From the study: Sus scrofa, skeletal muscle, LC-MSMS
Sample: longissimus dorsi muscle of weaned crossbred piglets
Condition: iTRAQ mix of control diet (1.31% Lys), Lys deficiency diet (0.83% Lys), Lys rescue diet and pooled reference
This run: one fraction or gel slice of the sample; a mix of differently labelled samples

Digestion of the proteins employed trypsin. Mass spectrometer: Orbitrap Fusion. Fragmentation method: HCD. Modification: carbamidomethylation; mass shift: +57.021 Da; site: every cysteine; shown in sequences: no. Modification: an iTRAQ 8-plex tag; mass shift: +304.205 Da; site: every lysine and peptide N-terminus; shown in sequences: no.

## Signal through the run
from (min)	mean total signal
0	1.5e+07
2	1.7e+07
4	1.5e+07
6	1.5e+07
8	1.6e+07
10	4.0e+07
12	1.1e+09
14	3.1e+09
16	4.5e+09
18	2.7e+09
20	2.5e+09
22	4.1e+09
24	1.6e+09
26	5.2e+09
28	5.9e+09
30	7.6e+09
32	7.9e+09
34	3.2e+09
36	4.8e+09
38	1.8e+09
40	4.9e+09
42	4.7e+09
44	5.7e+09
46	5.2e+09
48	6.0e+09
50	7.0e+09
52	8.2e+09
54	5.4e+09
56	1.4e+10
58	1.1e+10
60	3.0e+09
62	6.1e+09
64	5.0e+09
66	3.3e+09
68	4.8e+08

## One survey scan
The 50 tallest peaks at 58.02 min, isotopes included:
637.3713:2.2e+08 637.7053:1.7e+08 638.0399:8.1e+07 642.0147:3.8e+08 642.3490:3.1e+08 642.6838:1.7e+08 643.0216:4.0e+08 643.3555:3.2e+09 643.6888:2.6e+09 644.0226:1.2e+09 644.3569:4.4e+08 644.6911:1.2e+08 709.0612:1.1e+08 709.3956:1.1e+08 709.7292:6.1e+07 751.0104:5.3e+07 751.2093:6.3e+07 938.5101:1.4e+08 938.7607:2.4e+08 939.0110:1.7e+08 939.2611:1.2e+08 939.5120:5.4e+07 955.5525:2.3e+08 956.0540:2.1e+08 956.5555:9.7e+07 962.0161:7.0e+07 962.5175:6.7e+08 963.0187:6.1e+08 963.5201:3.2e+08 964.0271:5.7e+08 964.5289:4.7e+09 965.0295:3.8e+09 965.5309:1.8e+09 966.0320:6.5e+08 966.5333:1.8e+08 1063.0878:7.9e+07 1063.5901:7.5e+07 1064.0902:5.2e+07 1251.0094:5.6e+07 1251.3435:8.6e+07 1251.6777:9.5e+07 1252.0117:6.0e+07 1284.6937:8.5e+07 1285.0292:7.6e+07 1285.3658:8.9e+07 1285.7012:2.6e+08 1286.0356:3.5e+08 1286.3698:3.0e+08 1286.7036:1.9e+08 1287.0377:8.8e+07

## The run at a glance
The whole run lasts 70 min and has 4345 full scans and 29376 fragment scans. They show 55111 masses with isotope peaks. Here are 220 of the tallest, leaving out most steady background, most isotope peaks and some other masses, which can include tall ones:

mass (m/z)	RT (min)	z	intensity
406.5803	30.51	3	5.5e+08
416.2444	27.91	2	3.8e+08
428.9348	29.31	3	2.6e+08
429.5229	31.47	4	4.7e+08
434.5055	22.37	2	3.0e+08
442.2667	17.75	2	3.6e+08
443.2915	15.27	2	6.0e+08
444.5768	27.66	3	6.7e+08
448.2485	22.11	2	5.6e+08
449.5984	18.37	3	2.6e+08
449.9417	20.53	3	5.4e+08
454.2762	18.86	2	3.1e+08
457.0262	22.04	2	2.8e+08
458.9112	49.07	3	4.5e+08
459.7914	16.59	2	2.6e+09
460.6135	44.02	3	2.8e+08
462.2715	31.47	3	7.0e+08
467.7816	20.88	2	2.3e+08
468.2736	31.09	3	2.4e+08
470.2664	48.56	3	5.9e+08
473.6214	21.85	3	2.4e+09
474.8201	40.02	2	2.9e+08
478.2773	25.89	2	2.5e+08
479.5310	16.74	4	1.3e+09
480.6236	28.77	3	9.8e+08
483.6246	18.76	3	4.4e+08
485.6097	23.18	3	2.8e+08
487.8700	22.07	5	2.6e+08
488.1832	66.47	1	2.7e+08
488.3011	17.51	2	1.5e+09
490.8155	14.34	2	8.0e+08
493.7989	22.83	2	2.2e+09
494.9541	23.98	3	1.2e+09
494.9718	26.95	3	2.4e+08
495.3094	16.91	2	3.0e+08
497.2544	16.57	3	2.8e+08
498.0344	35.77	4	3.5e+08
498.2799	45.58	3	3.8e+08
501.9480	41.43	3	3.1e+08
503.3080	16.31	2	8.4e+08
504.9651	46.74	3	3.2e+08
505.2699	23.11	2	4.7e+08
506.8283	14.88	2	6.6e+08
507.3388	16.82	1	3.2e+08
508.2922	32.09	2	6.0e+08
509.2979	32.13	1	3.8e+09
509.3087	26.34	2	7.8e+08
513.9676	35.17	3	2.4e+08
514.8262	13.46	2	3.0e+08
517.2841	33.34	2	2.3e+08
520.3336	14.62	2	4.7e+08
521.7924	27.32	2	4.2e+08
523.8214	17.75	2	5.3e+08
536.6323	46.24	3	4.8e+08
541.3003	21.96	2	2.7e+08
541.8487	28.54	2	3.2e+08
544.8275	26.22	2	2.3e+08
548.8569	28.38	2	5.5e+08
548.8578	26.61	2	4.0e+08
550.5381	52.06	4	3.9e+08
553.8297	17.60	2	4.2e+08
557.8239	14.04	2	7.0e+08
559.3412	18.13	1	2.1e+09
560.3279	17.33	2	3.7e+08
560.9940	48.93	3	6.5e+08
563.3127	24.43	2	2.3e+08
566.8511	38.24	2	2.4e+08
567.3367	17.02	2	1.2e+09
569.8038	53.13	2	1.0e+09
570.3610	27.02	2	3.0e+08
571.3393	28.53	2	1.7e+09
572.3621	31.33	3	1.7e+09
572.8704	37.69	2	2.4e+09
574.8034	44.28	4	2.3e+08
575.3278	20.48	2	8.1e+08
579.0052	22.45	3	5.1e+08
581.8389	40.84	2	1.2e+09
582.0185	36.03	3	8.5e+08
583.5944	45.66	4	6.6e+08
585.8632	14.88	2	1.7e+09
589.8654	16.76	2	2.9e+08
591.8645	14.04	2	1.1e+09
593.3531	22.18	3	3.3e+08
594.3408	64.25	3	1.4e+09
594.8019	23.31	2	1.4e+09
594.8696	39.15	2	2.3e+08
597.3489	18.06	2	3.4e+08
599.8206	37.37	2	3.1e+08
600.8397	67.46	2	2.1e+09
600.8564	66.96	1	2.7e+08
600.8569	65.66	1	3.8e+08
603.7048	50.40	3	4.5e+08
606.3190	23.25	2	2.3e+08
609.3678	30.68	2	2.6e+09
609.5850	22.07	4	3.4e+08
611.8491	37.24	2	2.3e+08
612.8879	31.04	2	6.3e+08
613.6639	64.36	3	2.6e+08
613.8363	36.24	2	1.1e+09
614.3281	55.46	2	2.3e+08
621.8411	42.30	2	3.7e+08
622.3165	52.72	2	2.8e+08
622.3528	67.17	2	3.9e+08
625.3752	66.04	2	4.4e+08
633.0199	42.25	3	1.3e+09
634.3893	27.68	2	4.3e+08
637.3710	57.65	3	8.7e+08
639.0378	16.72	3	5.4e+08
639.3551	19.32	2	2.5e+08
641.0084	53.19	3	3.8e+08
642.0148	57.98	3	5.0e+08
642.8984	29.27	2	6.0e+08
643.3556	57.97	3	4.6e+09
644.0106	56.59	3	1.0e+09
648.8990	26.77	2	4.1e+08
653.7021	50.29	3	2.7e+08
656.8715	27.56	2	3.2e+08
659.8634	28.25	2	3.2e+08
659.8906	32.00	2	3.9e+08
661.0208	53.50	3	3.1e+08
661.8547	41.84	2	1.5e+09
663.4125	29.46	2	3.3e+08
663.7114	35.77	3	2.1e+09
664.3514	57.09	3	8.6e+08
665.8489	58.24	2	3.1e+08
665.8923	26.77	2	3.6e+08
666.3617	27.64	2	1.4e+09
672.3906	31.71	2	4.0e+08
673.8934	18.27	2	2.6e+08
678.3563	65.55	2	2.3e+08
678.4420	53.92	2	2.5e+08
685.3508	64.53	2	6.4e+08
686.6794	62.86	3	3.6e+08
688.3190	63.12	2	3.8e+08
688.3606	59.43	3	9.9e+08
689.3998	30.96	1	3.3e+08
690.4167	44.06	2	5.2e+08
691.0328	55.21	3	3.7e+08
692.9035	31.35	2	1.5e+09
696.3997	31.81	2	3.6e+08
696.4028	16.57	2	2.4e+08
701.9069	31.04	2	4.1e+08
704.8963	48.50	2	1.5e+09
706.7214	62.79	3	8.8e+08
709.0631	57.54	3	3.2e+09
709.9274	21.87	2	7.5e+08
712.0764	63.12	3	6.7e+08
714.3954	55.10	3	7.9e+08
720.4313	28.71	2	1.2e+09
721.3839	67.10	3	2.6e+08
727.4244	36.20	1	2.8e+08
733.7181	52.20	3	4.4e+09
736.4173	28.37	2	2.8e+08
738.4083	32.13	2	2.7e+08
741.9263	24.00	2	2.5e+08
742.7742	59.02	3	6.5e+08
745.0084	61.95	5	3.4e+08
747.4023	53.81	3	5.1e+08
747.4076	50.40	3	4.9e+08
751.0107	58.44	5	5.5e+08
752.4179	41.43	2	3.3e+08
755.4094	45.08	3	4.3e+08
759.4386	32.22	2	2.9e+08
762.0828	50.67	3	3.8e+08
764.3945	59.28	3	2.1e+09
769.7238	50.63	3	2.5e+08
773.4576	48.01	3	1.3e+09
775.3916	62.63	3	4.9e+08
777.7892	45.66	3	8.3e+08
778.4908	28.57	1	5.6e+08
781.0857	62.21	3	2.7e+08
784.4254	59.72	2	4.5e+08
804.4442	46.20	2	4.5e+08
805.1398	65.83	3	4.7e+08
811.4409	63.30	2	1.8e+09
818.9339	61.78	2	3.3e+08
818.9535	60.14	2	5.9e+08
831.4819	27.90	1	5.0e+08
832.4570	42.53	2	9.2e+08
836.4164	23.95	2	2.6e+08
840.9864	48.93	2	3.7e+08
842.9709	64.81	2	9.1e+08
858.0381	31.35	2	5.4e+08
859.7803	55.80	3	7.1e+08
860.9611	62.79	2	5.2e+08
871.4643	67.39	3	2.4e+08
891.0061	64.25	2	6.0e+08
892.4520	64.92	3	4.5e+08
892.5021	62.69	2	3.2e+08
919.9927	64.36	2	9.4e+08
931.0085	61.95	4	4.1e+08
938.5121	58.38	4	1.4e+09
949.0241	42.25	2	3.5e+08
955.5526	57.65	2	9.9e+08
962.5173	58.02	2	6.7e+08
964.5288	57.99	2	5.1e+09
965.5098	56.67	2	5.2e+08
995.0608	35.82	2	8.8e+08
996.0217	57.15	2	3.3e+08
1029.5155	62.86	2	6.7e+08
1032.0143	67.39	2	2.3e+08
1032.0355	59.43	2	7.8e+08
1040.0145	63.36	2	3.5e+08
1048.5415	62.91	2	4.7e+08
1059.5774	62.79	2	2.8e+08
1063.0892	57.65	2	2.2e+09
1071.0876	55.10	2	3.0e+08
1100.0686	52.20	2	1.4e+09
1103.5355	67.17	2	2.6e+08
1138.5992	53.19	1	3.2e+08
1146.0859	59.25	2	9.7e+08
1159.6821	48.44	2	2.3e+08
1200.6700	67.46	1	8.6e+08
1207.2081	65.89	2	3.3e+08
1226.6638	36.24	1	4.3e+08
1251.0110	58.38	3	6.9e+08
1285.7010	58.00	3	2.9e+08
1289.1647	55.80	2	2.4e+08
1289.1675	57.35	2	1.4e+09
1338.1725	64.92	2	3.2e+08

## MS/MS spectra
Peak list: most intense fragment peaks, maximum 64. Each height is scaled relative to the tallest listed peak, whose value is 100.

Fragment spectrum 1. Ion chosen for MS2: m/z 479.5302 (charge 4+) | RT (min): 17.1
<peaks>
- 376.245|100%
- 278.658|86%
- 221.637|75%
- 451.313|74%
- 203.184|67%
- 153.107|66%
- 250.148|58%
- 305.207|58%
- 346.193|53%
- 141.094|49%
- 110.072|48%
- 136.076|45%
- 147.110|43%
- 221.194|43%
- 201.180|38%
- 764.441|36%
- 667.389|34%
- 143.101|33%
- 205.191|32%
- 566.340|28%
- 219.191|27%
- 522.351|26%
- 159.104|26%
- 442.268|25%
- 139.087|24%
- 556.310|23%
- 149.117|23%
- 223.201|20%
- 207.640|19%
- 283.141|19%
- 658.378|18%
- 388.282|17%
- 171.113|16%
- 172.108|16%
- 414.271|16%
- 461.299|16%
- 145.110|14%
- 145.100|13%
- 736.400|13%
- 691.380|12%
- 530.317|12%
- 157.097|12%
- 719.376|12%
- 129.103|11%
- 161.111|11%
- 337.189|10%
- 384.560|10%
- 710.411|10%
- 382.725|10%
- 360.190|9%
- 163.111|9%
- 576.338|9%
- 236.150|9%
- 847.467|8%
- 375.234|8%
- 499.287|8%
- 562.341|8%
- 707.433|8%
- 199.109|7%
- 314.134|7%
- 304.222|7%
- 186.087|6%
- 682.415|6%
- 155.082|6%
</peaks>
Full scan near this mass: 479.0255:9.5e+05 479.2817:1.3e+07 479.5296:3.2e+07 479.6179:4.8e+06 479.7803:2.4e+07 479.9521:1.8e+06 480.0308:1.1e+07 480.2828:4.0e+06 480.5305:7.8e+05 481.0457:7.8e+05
Best hit: HGGYKPTDK
ID confidence: very strong
Alternative assignments: none close
Protein: Creatine kinase M-type (CKM, Q5XLD3)
Assignments:
110.07 imm(H)
136.08 imm(Y)
221.64 b1^2+
250.15 b2^2+
278.66 b3^2+
305.21 whole tag
314.13 internal PTD
360.19 b4^2+
382.73 y4^2+
384.56 b5^3+
414.27 a1
442.27 b1
451.31 y1
499.29 b2
556.31 b3
566.34 y2
576.34 b5^2+
667.39 y3
691.38 a4
710.41 internal GGYK
719.38 b4
764.44 y4

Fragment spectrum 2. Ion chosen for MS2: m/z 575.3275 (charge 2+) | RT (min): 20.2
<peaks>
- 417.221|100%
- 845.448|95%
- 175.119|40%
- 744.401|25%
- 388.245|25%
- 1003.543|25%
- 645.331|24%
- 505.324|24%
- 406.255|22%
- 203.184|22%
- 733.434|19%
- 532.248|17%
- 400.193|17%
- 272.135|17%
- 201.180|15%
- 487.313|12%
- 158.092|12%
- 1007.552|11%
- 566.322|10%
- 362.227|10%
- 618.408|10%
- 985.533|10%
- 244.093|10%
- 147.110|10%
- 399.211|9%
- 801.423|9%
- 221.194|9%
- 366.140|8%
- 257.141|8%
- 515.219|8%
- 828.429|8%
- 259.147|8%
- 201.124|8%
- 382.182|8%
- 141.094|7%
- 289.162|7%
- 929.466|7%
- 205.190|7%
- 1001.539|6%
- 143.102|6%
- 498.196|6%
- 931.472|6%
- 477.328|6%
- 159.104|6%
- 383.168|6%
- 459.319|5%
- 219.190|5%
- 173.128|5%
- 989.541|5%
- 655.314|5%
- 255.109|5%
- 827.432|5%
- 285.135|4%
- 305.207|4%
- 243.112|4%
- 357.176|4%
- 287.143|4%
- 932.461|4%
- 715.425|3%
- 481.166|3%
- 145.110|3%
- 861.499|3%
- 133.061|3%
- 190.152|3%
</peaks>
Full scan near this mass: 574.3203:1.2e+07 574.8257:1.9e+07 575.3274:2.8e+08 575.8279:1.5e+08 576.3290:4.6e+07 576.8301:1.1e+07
Best hit: LSLDQNR
ID confidence: strong
Alternative assignments: none close
Protein: X-ray radiation resistance-associated protein 1 (XRRA1, A0A8D0QQ96)
Assignments:
158.09 y1-NH3
173.13 internal SL-CO
175.12 y1
201.12 internal SL
244.09 internal DQ
272.14 y2-NH3
289.16 y2
357.18 internal LDQ
399.21 y3-H2O
400.19 y3-NH3
417.22 y3
487.31 b2-H2O
505.32 b2
515.22 y4-NH3
532.25 y4
566.32 parent-H2O^2+
618.41 b3
645.33 y5
715.43 b4-H2O
733.43 b4
861.50 b5

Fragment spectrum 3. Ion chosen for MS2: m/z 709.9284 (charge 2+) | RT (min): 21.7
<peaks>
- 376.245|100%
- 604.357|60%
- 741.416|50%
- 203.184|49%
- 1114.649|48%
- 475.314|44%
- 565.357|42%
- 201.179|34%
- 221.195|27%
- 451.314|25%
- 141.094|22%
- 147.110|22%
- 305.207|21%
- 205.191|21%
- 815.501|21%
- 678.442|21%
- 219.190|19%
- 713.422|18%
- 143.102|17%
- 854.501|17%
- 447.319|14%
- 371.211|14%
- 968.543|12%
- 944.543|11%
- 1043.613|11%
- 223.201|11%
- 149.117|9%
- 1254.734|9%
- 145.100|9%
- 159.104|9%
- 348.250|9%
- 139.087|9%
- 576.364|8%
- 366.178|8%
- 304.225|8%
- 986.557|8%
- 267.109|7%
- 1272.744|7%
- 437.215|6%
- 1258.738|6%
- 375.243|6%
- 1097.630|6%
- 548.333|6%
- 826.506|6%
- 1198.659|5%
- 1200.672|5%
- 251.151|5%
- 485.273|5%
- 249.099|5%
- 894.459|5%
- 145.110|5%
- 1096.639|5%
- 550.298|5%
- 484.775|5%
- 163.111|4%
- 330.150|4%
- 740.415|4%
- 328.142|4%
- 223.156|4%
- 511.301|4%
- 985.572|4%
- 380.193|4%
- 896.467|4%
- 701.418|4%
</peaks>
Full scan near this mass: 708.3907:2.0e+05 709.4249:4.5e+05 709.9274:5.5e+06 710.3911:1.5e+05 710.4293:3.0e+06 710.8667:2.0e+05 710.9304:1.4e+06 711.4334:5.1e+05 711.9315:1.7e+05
Best hit: AVEHINK
ID confidence: very strong
Alternative assignments: none close
Protein: Beta-enolase (ENO3, Q1KYT0)
Assignments:
223.16 internal HI-CO
249.10 internal EH-H2O
251.15 internal HI
267.11 internal EH
348.25 a1
366.18 internal VEH
371.21 b4^2+
376.25 b1
380.19 internal EHI
447.32 a2
451.31 y1
475.31 b2
484.78 b6^2+
485.27 b6^2+ iso1
548.33 y2-NH3
565.36 y2
576.36 a3
604.36 b3
678.44 y3
701.42 parent-NH3^2+
713.42 a4
741.42 b4
815.50 y4
826.51 a5
854.50 b5
944.54 y5
968.54 b6
1043.61 y6

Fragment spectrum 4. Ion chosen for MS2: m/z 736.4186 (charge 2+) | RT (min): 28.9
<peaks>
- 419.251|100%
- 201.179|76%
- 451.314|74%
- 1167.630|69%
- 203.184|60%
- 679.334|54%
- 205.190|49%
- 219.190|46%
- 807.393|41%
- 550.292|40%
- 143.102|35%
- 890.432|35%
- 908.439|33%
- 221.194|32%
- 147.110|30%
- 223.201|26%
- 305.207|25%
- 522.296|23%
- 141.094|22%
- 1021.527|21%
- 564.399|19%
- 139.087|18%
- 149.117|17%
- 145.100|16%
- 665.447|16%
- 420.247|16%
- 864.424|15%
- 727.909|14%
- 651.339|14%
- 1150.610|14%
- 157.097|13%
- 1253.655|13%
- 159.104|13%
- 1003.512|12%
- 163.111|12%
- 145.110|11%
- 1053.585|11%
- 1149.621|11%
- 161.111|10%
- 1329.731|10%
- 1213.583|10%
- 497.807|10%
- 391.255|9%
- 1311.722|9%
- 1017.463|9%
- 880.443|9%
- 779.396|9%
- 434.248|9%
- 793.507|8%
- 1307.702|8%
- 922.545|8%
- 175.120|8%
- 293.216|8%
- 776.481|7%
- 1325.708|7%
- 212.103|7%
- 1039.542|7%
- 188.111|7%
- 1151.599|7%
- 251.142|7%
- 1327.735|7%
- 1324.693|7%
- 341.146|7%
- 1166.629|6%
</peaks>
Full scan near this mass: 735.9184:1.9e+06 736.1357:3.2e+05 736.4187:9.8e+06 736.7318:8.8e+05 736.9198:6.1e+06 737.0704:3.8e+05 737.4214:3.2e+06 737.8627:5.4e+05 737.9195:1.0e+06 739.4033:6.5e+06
Best hit: NMEQTIK
ID confidence: very strong
Alternative assignments: none close
Protein: Myosin-7 (MYH7, P79293)
Assignments:
391.26 a1
419.25 b1
451.31 y1
522.30 a2
550.29 b2
564.40 y2
651.34 a3
665.45 y3
679.33 b3
727.91 parent-NH3^2+
776.48 y4-NH3
779.40 a4
793.51 y4
807.39 b4
880.44 a5
890.43 b5-H2O
908.44 b5
922.55 y5
1003.51 b6-H2O
1021.53 b6
1053.59 y6

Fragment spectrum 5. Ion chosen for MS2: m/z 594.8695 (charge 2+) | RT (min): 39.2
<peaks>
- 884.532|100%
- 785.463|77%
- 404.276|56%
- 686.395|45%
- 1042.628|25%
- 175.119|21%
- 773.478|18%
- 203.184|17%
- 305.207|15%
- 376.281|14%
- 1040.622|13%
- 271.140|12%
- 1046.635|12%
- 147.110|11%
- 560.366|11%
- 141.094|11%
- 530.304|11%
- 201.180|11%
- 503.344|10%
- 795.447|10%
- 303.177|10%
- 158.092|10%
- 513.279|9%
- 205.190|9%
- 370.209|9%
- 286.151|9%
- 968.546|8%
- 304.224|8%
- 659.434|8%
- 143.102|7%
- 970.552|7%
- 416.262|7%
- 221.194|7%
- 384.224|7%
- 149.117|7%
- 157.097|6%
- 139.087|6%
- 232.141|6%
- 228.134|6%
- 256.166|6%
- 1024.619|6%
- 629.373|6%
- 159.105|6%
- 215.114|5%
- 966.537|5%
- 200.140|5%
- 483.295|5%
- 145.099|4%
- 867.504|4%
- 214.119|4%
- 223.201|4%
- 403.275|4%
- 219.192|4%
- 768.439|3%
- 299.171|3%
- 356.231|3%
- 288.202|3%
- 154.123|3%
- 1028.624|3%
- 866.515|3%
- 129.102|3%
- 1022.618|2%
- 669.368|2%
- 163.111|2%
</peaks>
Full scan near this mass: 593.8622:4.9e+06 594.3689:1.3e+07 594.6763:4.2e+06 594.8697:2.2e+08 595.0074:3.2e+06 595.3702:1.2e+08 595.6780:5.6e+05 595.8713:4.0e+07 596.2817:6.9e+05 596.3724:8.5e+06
Best hit: VVGVNIAGR
ID confidence: very strong
Alternative assignments: none close
Protein: Myosin-binding protein C, fast-type (MYBPC2, A0A8D1P080)
Assignments:
129.10 internal VG-CO
157.10 internal VG
158.09 y1-NH3
175.12 y1
200.14 internal NI-CO
214.12 internal VN
215.11 y2-NH3
228.13 internal NI
232.14 y2
256.17 internal VGV
271.14 internal GVN
286.15 y3-NH3
299.17 internal NIA
303.18 y3
370.21 internal VGVN
384.22 internal GVNI
416.26 y4
503.34 b2
513.28 y5-NH3
530.30 y5
560.37 b3
629.37 y6
659.43 b4
669.37 y7-NH3
686.40 y7
768.44 y8-NH3
773.48 b5
785.46 y8

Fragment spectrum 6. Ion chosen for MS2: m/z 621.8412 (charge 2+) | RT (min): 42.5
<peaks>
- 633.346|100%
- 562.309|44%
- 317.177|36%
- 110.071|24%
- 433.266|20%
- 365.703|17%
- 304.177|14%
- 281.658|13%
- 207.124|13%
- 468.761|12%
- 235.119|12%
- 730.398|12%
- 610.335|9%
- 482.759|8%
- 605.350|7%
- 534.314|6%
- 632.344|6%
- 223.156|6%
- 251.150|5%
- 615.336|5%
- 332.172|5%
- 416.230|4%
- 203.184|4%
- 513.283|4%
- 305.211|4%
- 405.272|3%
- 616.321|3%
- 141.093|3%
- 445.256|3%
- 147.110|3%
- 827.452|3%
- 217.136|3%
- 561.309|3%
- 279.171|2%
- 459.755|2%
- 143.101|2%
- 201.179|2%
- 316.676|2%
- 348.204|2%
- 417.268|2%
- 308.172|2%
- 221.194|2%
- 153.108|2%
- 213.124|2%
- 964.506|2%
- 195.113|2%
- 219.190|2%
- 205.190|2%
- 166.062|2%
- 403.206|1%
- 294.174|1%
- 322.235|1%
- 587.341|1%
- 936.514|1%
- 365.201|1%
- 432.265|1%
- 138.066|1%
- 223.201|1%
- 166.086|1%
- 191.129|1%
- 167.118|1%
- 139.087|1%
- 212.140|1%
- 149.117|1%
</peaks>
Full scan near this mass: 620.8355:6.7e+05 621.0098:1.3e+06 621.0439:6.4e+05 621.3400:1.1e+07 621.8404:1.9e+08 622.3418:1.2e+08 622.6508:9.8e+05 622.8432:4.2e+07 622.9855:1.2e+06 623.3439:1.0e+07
Best hit: QEAPPHIF
ID confidence: very strong
Alternative assignments: none close
Protein: Myosin-1 (MYH1, Q9TV61) (or a close relative)
Assignments:
110.07 imm(H)
166.09 y1
167.12 internal PP-CO
195.11 internal PP
207.12 internal PH-CO
223.16 internal HI-CO
235.12 internal PH
251.15 internal HI
279.17 y2
305.21 whole tag
332.17 internal PPH
348.20 internal PHI
403.21 internal APPH
405.27 a1
416.23 y3
433.27 b1
445.26 internal PPHI
482.76 b6^2+
513.28 y4
534.31 a2
562.31 b2
605.35 a3
610.34 y5
615.34 b3-H2O
616.32 b3-NH3
633.35 b3
730.40 b4
827.45 b5
936.51 a6
964.51 b6

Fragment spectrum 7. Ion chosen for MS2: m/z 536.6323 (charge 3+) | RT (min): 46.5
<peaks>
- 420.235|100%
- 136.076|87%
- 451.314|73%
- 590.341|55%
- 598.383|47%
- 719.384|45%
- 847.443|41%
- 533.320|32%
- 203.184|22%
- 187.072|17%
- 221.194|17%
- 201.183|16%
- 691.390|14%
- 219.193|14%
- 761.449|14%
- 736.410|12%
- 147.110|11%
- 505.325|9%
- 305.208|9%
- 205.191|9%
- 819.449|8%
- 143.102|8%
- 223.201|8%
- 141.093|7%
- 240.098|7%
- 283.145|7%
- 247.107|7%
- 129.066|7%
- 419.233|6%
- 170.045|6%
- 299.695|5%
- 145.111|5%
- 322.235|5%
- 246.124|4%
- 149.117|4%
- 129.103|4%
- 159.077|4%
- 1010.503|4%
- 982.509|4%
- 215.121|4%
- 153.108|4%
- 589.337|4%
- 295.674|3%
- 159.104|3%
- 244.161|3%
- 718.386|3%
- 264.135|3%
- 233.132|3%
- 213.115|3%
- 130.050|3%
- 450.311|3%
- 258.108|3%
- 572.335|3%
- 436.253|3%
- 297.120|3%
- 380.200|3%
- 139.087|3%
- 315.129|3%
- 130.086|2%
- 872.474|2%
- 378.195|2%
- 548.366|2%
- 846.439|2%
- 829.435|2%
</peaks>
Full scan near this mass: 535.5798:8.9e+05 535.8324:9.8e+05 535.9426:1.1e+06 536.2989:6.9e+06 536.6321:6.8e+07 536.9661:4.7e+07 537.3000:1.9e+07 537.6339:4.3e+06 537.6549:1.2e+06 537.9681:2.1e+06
Best hit: DLGEQYFK
ID confidence: very strong
Alternative assignments: none close
Protein: Albumin (ALB, P08835)
Assignments:
136.08 imm(Y)
159.08 internal GE-CO
187.07 internal GE
240.10 internal EQ-H2O
258.11 internal EQ
297.12 internal GEQ-H2O
299.70 y2^2+
315.13 internal GEQ
420.24 b1
451.31 y1
505.33 a2
533.32 b2
572.34 b3-H2O
590.34 b3
598.38 y2
691.39 a4
719.38 b4
761.45 y3
819.45 a5
829.44 b5-H2O
847.44 b5
872.47 y4-NH3
982.51 a6
1010.50 b6

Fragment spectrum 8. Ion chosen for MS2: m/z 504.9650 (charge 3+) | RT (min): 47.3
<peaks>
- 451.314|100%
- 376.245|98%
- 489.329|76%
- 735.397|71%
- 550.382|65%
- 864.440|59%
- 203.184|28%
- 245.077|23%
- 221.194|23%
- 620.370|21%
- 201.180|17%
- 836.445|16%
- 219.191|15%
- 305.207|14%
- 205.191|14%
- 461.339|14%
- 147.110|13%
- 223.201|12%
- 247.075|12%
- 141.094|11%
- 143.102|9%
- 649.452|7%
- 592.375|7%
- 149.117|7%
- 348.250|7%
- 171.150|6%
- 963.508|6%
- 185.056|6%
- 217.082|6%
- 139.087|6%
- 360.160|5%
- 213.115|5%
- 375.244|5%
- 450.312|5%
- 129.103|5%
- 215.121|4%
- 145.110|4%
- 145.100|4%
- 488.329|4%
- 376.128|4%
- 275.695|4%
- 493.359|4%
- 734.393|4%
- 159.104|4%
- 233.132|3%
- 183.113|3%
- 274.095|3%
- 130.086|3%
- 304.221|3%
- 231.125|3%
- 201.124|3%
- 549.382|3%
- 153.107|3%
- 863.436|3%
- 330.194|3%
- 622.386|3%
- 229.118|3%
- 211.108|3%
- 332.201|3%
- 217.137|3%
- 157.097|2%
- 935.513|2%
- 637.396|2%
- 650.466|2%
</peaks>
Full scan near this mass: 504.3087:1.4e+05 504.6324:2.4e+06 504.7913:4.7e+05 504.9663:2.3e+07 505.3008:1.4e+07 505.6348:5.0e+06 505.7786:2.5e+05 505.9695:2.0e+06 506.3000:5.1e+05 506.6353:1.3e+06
Best hit: ALMDEVVK
ID confidence: very strong
Alternative assignments: none close
Protein: Phosphoglycerate kinase 1 (PGK1, Q7SIB7)
Assignments:
211.11 internal EV-H2O
217.08 internal DE-CO
229.12 internal EV
245.08 internal DE
247.08 internal MD
275.70 y2^2+
348.25 a1
376.25 b1
451.31 y1
461.34 a2
489.33 b2
550.38 y2
592.38 a3
620.37 b3
649.45 y3
735.40 b4
836.45 a5
864.44 b5
935.51 a6
963.51 b6

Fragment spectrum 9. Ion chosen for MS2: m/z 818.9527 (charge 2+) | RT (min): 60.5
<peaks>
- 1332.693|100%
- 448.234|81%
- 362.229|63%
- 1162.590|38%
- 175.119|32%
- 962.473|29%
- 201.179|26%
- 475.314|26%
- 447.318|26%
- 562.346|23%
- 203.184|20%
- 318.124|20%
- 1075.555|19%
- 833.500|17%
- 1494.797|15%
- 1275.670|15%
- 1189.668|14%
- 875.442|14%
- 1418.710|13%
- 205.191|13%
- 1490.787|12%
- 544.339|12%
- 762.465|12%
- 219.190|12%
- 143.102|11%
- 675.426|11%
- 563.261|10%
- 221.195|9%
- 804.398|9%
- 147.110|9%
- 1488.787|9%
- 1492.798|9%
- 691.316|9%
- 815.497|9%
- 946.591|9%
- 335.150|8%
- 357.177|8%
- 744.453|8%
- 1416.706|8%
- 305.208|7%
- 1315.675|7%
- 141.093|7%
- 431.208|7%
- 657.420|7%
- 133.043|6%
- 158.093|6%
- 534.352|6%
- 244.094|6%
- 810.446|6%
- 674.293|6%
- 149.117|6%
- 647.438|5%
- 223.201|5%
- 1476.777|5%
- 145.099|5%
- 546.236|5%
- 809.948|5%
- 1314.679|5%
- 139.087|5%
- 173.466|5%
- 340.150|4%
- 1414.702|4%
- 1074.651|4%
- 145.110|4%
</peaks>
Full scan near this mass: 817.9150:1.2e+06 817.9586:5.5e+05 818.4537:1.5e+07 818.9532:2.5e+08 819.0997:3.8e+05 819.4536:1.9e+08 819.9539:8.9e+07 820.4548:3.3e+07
Best hit: GLSLSALQDLCR
ID confidence: very strong
Alternative assignments: none close
Protein: Troponin I, cardiac muscle (TNNI1, A0A8D0PVN4)
Assignments:
133.04 imm(C(cam))
158.09 y1-NH3
175.12 y1
244.09 internal QD
318.12 y2-NH3
335.15 y2
357.18 internal LQD
362.23 b1
431.21 y3-NH3
447.32 a2
448.23 y3
475.31 b2
534.35 a3
544.34 b3-H2O
546.24 y4-NH3
562.35 b3
563.26 y4
647.44 a4
657.42 b4-H2O
674.29 y5-NH3
675.43 b4
691.32 y5
744.45 b5-H2O
762.47 b5
804.40 y6
809.95 parent-H2O^2+
810.45 parent-NH3^2+
815.50 b6-H2O
833.50 b6
875.44 y7
946.59 b7
962.47 y8
1074.65 b8
1075.56 y9
1162.59 y10
1189.67 b9
1275.67 y11

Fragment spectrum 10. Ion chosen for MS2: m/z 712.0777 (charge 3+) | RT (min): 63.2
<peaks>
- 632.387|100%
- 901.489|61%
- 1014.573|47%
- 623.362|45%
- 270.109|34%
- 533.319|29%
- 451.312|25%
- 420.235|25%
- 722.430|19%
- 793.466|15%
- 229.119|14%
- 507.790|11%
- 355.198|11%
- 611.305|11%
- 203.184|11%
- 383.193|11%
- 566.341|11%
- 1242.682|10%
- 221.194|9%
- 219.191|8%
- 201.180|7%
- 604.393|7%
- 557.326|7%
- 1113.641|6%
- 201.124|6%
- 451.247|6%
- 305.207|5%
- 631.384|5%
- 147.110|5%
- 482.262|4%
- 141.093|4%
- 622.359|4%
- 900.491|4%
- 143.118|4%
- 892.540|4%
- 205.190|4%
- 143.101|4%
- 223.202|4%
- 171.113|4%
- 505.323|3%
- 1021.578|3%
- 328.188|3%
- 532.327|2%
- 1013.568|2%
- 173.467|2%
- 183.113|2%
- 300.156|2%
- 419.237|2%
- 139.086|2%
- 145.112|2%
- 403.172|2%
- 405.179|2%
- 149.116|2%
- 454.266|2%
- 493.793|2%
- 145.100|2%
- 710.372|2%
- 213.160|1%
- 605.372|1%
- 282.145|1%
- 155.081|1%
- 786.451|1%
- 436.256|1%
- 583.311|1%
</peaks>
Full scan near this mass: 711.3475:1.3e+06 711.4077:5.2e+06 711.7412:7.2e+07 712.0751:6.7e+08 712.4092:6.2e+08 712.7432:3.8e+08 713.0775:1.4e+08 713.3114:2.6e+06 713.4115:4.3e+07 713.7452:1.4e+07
Best hit: DIVPGDIVEVAVGDK
ID confidence: very strong
Alternative assignments: none close
Protein: Calcium-transporting ATPase (ATP2A1, A0A8D1AY45)
Assignments:
143.12 internal VA-CO
155.08 internal PG
171.11 internal VA
201.12 internal DI-CO
213.16 internal IV
229.12 internal DI
270.11 internal PGD
282.15 internal EVA-H2O
300.16 internal EVA
383.19 internal PGDI
420.24 b1
451.31 y1
505.32 a2
533.32 b2
566.34 y2
604.39 a3
623.36 y3
632.39 b3
722.43 y4
786.45 b5
793.47 y5
892.54 y6
901.49 b6
1014.57 b7
1021.58 y7
1113.64 b8
1242.68 b9

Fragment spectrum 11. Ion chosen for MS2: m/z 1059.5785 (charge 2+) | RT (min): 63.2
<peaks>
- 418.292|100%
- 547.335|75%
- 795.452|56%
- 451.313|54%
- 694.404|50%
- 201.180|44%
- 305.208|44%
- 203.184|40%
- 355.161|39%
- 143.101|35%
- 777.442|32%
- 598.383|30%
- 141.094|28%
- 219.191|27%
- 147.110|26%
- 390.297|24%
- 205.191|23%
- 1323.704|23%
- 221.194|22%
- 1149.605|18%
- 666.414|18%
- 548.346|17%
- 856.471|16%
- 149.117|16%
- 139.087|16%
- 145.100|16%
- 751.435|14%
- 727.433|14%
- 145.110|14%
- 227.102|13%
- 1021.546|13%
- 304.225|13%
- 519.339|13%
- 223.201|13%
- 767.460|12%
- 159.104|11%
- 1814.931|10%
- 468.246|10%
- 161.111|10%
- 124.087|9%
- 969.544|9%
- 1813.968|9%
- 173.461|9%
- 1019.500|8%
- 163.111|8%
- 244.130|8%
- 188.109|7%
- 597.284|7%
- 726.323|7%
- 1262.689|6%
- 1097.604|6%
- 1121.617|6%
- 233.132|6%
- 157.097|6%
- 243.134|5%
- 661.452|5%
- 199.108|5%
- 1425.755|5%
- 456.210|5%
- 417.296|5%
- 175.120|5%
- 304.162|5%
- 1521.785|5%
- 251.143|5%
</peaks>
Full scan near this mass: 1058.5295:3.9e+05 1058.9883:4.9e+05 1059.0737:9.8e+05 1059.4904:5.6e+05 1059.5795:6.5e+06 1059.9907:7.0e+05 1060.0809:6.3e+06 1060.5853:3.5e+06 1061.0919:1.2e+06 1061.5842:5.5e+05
Best hit: IEFTPEQIEEFK
ID confidence: very strong
Alternative assignments: none close
Protein: Myosin light chain 3 (MYL3, A0A8D1E7N7)
Assignments:
199.11 internal TP
227.10 internal PE
243.13 internal IE
355.16 internal PEQ
390.30 a1
418.29 b1
451.31 y1
468.25 internal PEQI
519.34 a2
547.34 b2
597.28 internal PEQIE
598.38 y2
666.41 a3
694.40 b3
726.32 internal PEQIEE
727.43 y3
767.46 a4
777.44 b4-H2O
795.45 b4
856.47 y4
969.54 y5
1021.55 b6
1097.60 y6
1121.62 a7
1149.61 b7
1262.69 b8
1323.70 y8

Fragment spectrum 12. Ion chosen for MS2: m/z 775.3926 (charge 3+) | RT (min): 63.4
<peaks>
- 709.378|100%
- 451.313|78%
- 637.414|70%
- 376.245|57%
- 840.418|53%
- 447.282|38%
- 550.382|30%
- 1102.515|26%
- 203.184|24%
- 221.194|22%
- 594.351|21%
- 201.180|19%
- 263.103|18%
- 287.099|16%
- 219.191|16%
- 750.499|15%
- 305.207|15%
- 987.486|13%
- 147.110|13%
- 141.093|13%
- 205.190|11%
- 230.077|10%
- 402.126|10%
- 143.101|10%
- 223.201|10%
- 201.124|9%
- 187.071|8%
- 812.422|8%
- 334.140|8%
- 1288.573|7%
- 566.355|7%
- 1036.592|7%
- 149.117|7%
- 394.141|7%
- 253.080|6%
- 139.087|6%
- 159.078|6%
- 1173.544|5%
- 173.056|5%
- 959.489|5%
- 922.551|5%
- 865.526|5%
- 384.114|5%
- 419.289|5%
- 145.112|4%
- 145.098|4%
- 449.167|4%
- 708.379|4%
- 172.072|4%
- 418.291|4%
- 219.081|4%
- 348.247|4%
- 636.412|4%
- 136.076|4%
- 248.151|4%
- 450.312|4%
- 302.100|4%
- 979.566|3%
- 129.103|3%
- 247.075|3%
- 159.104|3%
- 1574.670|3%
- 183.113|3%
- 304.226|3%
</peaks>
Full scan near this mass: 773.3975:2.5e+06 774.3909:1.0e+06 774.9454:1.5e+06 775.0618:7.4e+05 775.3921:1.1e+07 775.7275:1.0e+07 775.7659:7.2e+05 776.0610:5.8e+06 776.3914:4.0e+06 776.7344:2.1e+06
Best hit: AAFDMFDADGGGDISVK
ID confidence: very strong
Alternative assignments: none close
Protein: Troponin C, skeletal muscle (TNNC2, P02587)
Assignments:
172.07 internal GGG
173.06 internal DG
183.11 internal IS-H2O
187.07 internal DA
201.12 internal IS
230.08 internal DGG
247.08 internal DM
263.10 internal FD
287.10 internal DGGG
334.14 internal AFD
348.25 a1
376.25 b1
394.14 internal FDM
419.29 a2
447.28 b2
449.17 internal FDAD
451.31 y1
550.38 y2
566.36 a3
594.35 b3
637.41 y3
709.38 b4
750.50 y4
812.42 a5
840.42 b5
865.53 y5
922.55 y6
959.49 a6
979.57 y7
987.49 b6
1036.59 y8
1102.52 b7
1173.54 b8
1288.57 b9
1574.67 b13

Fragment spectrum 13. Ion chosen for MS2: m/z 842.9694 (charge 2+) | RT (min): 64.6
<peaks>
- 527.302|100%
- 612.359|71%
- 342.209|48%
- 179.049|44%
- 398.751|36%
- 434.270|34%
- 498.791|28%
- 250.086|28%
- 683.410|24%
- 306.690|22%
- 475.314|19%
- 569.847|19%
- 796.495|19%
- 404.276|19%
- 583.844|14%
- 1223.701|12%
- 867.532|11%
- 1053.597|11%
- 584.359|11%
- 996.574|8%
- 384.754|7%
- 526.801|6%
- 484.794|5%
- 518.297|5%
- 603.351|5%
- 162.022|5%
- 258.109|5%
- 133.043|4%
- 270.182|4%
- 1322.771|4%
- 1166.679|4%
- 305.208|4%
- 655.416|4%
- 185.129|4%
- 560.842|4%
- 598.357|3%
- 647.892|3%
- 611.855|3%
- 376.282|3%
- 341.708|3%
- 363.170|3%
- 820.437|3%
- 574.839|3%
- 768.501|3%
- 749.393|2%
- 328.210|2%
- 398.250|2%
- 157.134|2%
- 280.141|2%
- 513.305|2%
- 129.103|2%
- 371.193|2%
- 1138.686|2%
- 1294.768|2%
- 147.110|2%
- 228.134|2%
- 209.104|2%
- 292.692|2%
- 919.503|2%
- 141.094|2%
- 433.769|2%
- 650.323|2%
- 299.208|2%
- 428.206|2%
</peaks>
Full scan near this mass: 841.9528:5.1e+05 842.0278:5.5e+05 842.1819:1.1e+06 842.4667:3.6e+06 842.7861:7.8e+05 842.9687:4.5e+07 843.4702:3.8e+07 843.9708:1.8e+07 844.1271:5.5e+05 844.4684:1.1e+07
Best hit: VAHALAEGLGVIAC
ID confidence: very strong
Alternative assignments: none close
Protein: Triosephosphate isomerase (TPI1, Q29371)
Assignments:
133.04 imm(C(cam))
157.13 internal AL-CO
179.05 y1
185.13 internal AL
209.10 internal AH
228.13 internal GLG
250.09 y2
258.11 internal AEG
270.18 internal LGV
280.14 internal AHA
363.17 y3
371.19 internal LAEG
376.28 a1
404.28 b1
475.31 b2
498.79 b7^2+
518.30 b8-H2O^2+
527.30 b8^2+
574.84 b9-H2O^2+
583.84 b9^2+
603.35 b10-H2O^2+
612.36 b10^2+
655.42 a4
683.41 b4
768.50 a5
796.50 b5
867.53 b6
996.57 b7
1053.60 b8
1138.69 a9
1166.68 b9
1223.70 b10
1294.77 a11
1322.77 b11

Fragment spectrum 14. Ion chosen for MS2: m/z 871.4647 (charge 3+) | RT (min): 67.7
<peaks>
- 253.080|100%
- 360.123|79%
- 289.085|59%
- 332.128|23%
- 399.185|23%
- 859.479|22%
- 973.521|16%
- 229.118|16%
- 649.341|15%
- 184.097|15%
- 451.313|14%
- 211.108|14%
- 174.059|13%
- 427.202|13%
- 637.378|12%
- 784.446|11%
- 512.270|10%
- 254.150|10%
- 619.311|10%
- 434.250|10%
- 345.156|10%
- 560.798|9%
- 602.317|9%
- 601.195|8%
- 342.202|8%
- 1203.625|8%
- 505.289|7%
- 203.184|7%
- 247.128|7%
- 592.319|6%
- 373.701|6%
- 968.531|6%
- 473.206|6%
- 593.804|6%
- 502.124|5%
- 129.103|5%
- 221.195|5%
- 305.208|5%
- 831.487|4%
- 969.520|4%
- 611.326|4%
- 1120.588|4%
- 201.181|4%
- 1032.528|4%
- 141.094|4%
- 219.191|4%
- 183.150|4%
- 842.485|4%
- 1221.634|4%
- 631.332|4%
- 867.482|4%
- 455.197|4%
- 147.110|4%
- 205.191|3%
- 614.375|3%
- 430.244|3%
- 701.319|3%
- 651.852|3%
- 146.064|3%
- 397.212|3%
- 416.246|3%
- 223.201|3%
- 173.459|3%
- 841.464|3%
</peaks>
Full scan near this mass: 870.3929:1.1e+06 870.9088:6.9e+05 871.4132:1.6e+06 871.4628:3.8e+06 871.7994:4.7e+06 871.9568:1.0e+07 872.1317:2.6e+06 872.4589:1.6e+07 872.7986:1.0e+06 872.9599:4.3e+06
Best hit: EASGPINFTVFLTM(ox)FGEK
ID confidence: very strong
Alternative assignments: none close
Protein: HUMMLC2B (HUMMLC2B, A1XQT5)
Assignments:
434.25 b1
451.31 y1
505.29 b2
592.32 b3
631.33 b4-H2O
637.38 y3
649.34 b4
784.45 y4
831.49 a6
841.46 b6-H2O
859.48 b6
867.48 y5-CH4SO
968.53 y6-CH4SO
973.52 b7
1032.53 y6
1120.59 b8
1203.63 b9-H2O
1221.63 b9

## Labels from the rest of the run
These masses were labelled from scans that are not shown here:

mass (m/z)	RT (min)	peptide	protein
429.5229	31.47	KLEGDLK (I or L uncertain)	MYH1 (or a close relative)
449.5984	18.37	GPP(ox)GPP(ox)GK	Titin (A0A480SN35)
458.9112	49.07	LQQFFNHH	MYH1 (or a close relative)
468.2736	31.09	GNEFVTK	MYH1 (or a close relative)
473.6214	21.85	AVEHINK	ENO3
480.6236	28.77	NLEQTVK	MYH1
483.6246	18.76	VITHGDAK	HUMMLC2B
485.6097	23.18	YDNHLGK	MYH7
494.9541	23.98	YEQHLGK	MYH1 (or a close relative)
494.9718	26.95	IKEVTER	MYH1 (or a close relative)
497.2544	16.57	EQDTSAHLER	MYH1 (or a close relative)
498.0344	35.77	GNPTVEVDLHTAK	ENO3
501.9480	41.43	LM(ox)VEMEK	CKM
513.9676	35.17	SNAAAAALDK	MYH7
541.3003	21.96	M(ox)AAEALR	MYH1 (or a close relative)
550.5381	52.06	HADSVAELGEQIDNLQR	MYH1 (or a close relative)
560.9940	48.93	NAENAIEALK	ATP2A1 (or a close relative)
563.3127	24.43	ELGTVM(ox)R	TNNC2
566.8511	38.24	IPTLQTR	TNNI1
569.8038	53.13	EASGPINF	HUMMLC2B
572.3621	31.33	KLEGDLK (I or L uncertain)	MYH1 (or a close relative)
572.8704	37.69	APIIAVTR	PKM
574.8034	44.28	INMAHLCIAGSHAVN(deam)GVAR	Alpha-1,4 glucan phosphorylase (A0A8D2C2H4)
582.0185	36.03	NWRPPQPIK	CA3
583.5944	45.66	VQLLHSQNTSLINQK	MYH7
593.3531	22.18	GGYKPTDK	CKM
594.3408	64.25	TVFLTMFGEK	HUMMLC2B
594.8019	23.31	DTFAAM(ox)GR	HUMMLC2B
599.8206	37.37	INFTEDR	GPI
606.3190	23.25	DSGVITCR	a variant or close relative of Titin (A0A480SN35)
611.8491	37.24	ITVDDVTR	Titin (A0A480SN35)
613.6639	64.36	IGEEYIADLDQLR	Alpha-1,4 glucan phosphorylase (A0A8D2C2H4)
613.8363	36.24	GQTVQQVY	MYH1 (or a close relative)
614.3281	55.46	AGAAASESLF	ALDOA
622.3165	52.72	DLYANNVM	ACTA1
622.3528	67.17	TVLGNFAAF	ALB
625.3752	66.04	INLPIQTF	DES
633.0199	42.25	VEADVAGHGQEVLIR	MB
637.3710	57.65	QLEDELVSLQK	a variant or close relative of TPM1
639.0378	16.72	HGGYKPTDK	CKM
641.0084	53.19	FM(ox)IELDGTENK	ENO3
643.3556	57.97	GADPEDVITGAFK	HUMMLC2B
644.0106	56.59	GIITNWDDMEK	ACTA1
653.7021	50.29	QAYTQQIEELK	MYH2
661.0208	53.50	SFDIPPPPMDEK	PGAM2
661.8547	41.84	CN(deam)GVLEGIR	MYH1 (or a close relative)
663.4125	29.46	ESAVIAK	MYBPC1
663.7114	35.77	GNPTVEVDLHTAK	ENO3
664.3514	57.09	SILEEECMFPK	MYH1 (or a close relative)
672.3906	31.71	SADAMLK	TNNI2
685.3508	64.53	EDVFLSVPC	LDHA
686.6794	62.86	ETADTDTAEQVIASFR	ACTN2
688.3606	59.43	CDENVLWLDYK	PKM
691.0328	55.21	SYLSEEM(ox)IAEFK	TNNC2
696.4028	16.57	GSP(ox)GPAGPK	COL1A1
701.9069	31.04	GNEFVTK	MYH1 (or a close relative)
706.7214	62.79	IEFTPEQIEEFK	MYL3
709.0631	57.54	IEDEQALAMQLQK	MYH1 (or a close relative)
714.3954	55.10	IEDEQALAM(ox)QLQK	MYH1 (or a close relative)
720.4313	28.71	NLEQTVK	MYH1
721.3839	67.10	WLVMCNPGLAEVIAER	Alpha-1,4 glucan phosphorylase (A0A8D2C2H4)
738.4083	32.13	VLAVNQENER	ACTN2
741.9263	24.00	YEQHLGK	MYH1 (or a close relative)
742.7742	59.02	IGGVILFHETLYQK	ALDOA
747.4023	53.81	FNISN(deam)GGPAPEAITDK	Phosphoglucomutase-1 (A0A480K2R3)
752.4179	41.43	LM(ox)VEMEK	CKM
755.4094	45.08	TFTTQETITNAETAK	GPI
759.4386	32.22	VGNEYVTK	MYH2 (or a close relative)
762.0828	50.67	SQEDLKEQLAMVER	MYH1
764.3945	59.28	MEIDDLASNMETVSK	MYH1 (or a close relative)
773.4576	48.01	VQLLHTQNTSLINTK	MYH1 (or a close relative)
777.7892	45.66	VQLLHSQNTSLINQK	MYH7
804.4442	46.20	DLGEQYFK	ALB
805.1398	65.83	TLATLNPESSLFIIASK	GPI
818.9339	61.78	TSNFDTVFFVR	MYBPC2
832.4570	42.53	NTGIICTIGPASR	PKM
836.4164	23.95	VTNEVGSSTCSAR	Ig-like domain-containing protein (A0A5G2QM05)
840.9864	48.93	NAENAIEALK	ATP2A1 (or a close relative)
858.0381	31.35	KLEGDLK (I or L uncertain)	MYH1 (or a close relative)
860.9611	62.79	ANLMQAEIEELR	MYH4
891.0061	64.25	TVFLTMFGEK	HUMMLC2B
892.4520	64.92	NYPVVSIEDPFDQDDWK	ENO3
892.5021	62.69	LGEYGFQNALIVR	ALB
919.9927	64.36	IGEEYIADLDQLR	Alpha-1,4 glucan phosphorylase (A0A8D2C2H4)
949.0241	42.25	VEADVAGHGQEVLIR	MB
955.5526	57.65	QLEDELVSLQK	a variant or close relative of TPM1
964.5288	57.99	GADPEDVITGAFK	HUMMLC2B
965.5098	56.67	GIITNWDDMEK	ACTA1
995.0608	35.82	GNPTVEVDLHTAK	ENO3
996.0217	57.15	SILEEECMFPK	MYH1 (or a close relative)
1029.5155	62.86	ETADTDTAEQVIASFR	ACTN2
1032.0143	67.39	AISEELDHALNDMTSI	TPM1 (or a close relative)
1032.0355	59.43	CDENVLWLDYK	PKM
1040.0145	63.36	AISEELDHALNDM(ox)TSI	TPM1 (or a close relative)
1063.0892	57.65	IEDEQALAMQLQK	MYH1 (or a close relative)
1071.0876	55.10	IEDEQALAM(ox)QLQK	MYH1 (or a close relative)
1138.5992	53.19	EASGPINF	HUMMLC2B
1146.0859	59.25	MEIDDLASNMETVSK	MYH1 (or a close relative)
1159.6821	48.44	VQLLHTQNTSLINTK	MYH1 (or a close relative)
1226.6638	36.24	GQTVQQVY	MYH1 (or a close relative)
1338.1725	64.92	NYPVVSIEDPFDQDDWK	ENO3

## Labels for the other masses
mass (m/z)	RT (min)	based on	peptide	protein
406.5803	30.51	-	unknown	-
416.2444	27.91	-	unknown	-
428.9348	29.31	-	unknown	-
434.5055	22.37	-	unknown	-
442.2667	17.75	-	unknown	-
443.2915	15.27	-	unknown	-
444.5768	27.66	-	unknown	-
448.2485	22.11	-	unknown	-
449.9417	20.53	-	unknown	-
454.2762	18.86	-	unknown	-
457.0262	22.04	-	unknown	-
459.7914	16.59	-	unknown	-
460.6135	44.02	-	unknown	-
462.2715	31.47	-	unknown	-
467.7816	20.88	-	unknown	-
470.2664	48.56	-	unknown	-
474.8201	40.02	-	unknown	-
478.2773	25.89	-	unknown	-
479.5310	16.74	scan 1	HGGYKPTDK	CKM
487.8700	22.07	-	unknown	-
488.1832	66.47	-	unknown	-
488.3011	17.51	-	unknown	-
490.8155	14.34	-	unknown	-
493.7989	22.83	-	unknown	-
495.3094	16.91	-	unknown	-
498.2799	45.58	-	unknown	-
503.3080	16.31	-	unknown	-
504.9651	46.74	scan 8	ALMDEVVK	PGK1
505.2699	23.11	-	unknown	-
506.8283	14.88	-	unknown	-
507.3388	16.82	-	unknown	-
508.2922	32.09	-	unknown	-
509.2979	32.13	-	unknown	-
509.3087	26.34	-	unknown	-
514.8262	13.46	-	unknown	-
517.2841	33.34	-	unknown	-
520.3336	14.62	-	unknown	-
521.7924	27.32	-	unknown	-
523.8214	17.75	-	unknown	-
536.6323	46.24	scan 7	DLGEQYFK	ALB
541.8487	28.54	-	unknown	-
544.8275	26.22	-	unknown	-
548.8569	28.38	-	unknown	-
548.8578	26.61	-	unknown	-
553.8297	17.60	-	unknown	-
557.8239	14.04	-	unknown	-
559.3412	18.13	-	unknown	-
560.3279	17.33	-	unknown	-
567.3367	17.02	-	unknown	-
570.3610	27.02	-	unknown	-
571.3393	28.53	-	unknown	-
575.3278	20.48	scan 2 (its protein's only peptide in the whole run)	LSLDQNR	XRRA1 (rests on one peptide)
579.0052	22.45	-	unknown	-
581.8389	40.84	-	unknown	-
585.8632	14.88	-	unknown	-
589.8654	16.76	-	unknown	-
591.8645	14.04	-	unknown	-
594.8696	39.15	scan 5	VVGVNIAGR	MYBPC2
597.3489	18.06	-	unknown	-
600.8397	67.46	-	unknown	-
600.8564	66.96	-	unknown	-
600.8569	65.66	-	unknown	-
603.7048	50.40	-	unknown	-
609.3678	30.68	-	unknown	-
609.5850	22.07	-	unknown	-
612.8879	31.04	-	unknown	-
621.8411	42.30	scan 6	QEAPPHIF	MYH1 (or a close relative)
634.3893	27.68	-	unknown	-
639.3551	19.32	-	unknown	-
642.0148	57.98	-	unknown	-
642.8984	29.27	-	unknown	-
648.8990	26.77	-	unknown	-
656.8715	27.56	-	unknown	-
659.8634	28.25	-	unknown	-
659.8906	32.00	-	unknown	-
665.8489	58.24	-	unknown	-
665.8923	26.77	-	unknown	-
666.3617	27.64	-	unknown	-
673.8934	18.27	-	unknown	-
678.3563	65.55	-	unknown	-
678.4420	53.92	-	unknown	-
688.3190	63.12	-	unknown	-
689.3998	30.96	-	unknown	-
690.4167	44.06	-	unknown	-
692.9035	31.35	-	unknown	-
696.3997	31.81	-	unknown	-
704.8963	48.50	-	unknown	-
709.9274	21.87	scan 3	AVEHINK	ENO3
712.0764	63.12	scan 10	DIVPGDIVEVAVGDK	ATP2A1
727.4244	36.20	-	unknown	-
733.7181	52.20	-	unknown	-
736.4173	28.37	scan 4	NMEQTIK	MYH7
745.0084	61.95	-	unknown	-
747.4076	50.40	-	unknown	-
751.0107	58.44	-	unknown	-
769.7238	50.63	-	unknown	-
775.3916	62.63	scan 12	AAFDMFDADGGGDISVK	TNNC2
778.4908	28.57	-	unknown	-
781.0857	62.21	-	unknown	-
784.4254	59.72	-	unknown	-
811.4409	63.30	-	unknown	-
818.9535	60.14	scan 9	GLSLSALQDLCR	TNNI1
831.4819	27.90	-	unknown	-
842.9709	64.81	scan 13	VAHALAEGLGVIAC	TPI1
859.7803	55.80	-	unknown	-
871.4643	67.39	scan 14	EASGPINFTVFLTM(ox)FGEK	HUMMLC2B
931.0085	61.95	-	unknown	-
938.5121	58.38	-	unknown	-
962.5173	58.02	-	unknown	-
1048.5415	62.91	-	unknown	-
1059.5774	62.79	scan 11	IEFTPEQIEEFK	MYL3
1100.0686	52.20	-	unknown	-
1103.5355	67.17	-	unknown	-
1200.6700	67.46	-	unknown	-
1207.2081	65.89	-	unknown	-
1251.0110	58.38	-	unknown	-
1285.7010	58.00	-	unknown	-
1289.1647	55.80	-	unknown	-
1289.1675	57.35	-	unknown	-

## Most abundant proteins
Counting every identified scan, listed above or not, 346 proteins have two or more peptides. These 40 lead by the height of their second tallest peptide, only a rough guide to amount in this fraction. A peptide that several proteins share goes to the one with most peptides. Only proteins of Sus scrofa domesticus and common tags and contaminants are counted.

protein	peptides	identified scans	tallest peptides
Myosin-1 (MYH1, Q9TV61)	123	752	3.8e+09 3.2e+09 2.1e+09
Beta-enolase (ENO3, Q1KYT0)	15	94	2.4e+09 2.1e+09 3.8e+08
HUMMLC2B (HUMMLC2B, A1XQT5)	15	111	5.1e+09 1.4e+09 1.4e+09
Multifunctional fusion protein (PKM, A0A8D0Y5R0)	19	97	2.4e+09 9.9e+08 9.2e+08
Fructose-bisphosphate aldolase (ALDOA, A0A8D1HN75)	33	143	1.4e+09 6.5e+08 2.3e+08
Calcium-transporting ATPase (ATP2A1, A0A8D1AY45)	22	75	6.7e+08 6.5e+08 2.2e+08
Glucose-6-phosphate isomerase (GPI, P08059)	8	33	4.7e+08 4.3e+08 3.1e+08
Albumin (ALB, P08835)	19	64	4.8e+08 3.9e+08 3.2e+08
Troponin C, skeletal muscle (TNNC2, P02587)	6	69	4.9e+08 3.7e+08 2.3e+08
Tropomyosin alpha-1 chain (TPM1, P42639)	13	79	9.9e+08 3.5e+08 1.8e+08
Creatine kinase M-type (CKM, Q5XLD3)	20	133	1.3e+09 3.3e+08 3.3e+08
Myosin-7 (MYH7, P79293)	40	122	8.3e+08 2.8e+08 2.8e+08
Actin, alpha skeletal muscle (ACTA1, P68137)	29	91	1.0e+09 2.8e+08 1.7e+08
F-actin cross-linking protein (ACTN2, F1RHL9)	11	60	6.7e+08 2.7e+08 1.9e+08
Myosin-2 (MYH2, Q9TV63)	13	56	2.9e+08 2.7e+08 5.0e+07
Alpha-1,4 glucan phosphorylase (A0A8D2C2H4)	33	116	9.4e+08 2.6e+08 2.3e+08
Troponin I, cardiac muscle (TNNI1, A0A8D0PVN4)	8	26	5.9e+08 2.4e+08 9.7e+07
Titin (A0A480SN35)	335	782	2.6e+08 2.3e+08 2.3e+08
Myosin-binding protein C, fast-type (MYBPC2, A0A8D1P080)	25	93	3.3e+08 2.3e+08 1.9e+08
ATP synthase subunit beta (ATP5F1B, K7GLT8)	6	25	4.4e+08 2.1e+08 5.6e+07
L-lactate dehydrogenase A chain (LDHA, P00339)	15	46	6.4e+08 2.0e+08 8.5e+07
Four and a half LIM domains protein 1 (fhl1C, Q9GL05)	6	29	2.3e+08 1.8e+08 1.0e+08
Myosin-4 (MYH4, Q9TV62)	18	69	5.2e+08 1.7e+08 8.9e+07
Phosphoglucomutase-1 (A0A480K2R3)	6	19	5.1e+08 1.7e+08 1.4e+08
Myomesin 2 (MYOM2, A0A8D1E6J6)	25	59	2.0e+08 1.6e+08 1.4e+08
Ig-like domain-containing protein (A0A5G2QM05)	7	24	2.6e+08 1.6e+08 5.8e+07
Triosephosphate isomerase (TPI1, Q29371)	13	45	9.1e+08 1.5e+08 1.4e+08
Phosphoglycerate kinase 1 (PGK1, Q7SIB7)	8	44	3.2e+08 1.5e+08 1.3e+08
Filamin C (FLNC, A0A8D0QL10)	22	41	2.2e+08 1.4e+08 7.7e+07
Nebulin isoform 3 (A0A481BBQ7)	112	298	1.5e+08 1.3e+08 1.0e+08
Serotransferrin (TF, P09571)	12	21	1.4e+08 1.3e+08 1.9e+07
Titin (A0A8D0VAN1)	18	45	1.9e+08 1.2e+08 5.8e+07
IgG heavy chain (IGHG, L8B157)	13	21	1.8e+08 9.3e+07 1.3e+07
Glyceraldehyde-3-phosphate dehydrogenase (GAPDH, P00355)	17	60	2.1e+08 8.9e+07 4.0e+07
Malate dehydrogenase, mitochondrial (MDH2, P00346)	4	14	1.3e+08 8.9e+07 5.0e+06
Alpha1 chain of type I collagen (COL1A1, A0A1S7J210)	9	30	2.4e+08 8.7e+07 9.7e+06
Myosin light chain 1/3, skeletal muscle isoform (A0A4X1UWV2)	15	62	1.3e+08 8.5e+07 8.2e+07
Troponin I, cardiac muscle (TNNI2, Q4JH15)	3	16	4.0e+08 7.9e+07 1.6e+06
Actinin alpha 3 (ACTN3, A0A5G2QU26)	22	45	1.1e+08 6.6e+07 6.4e+07
Isocitrate dehydrogenase [NADP], mitochondrial (IDH2, P33198)	5	10	6.9e+07 6.3e+07 6.9e+06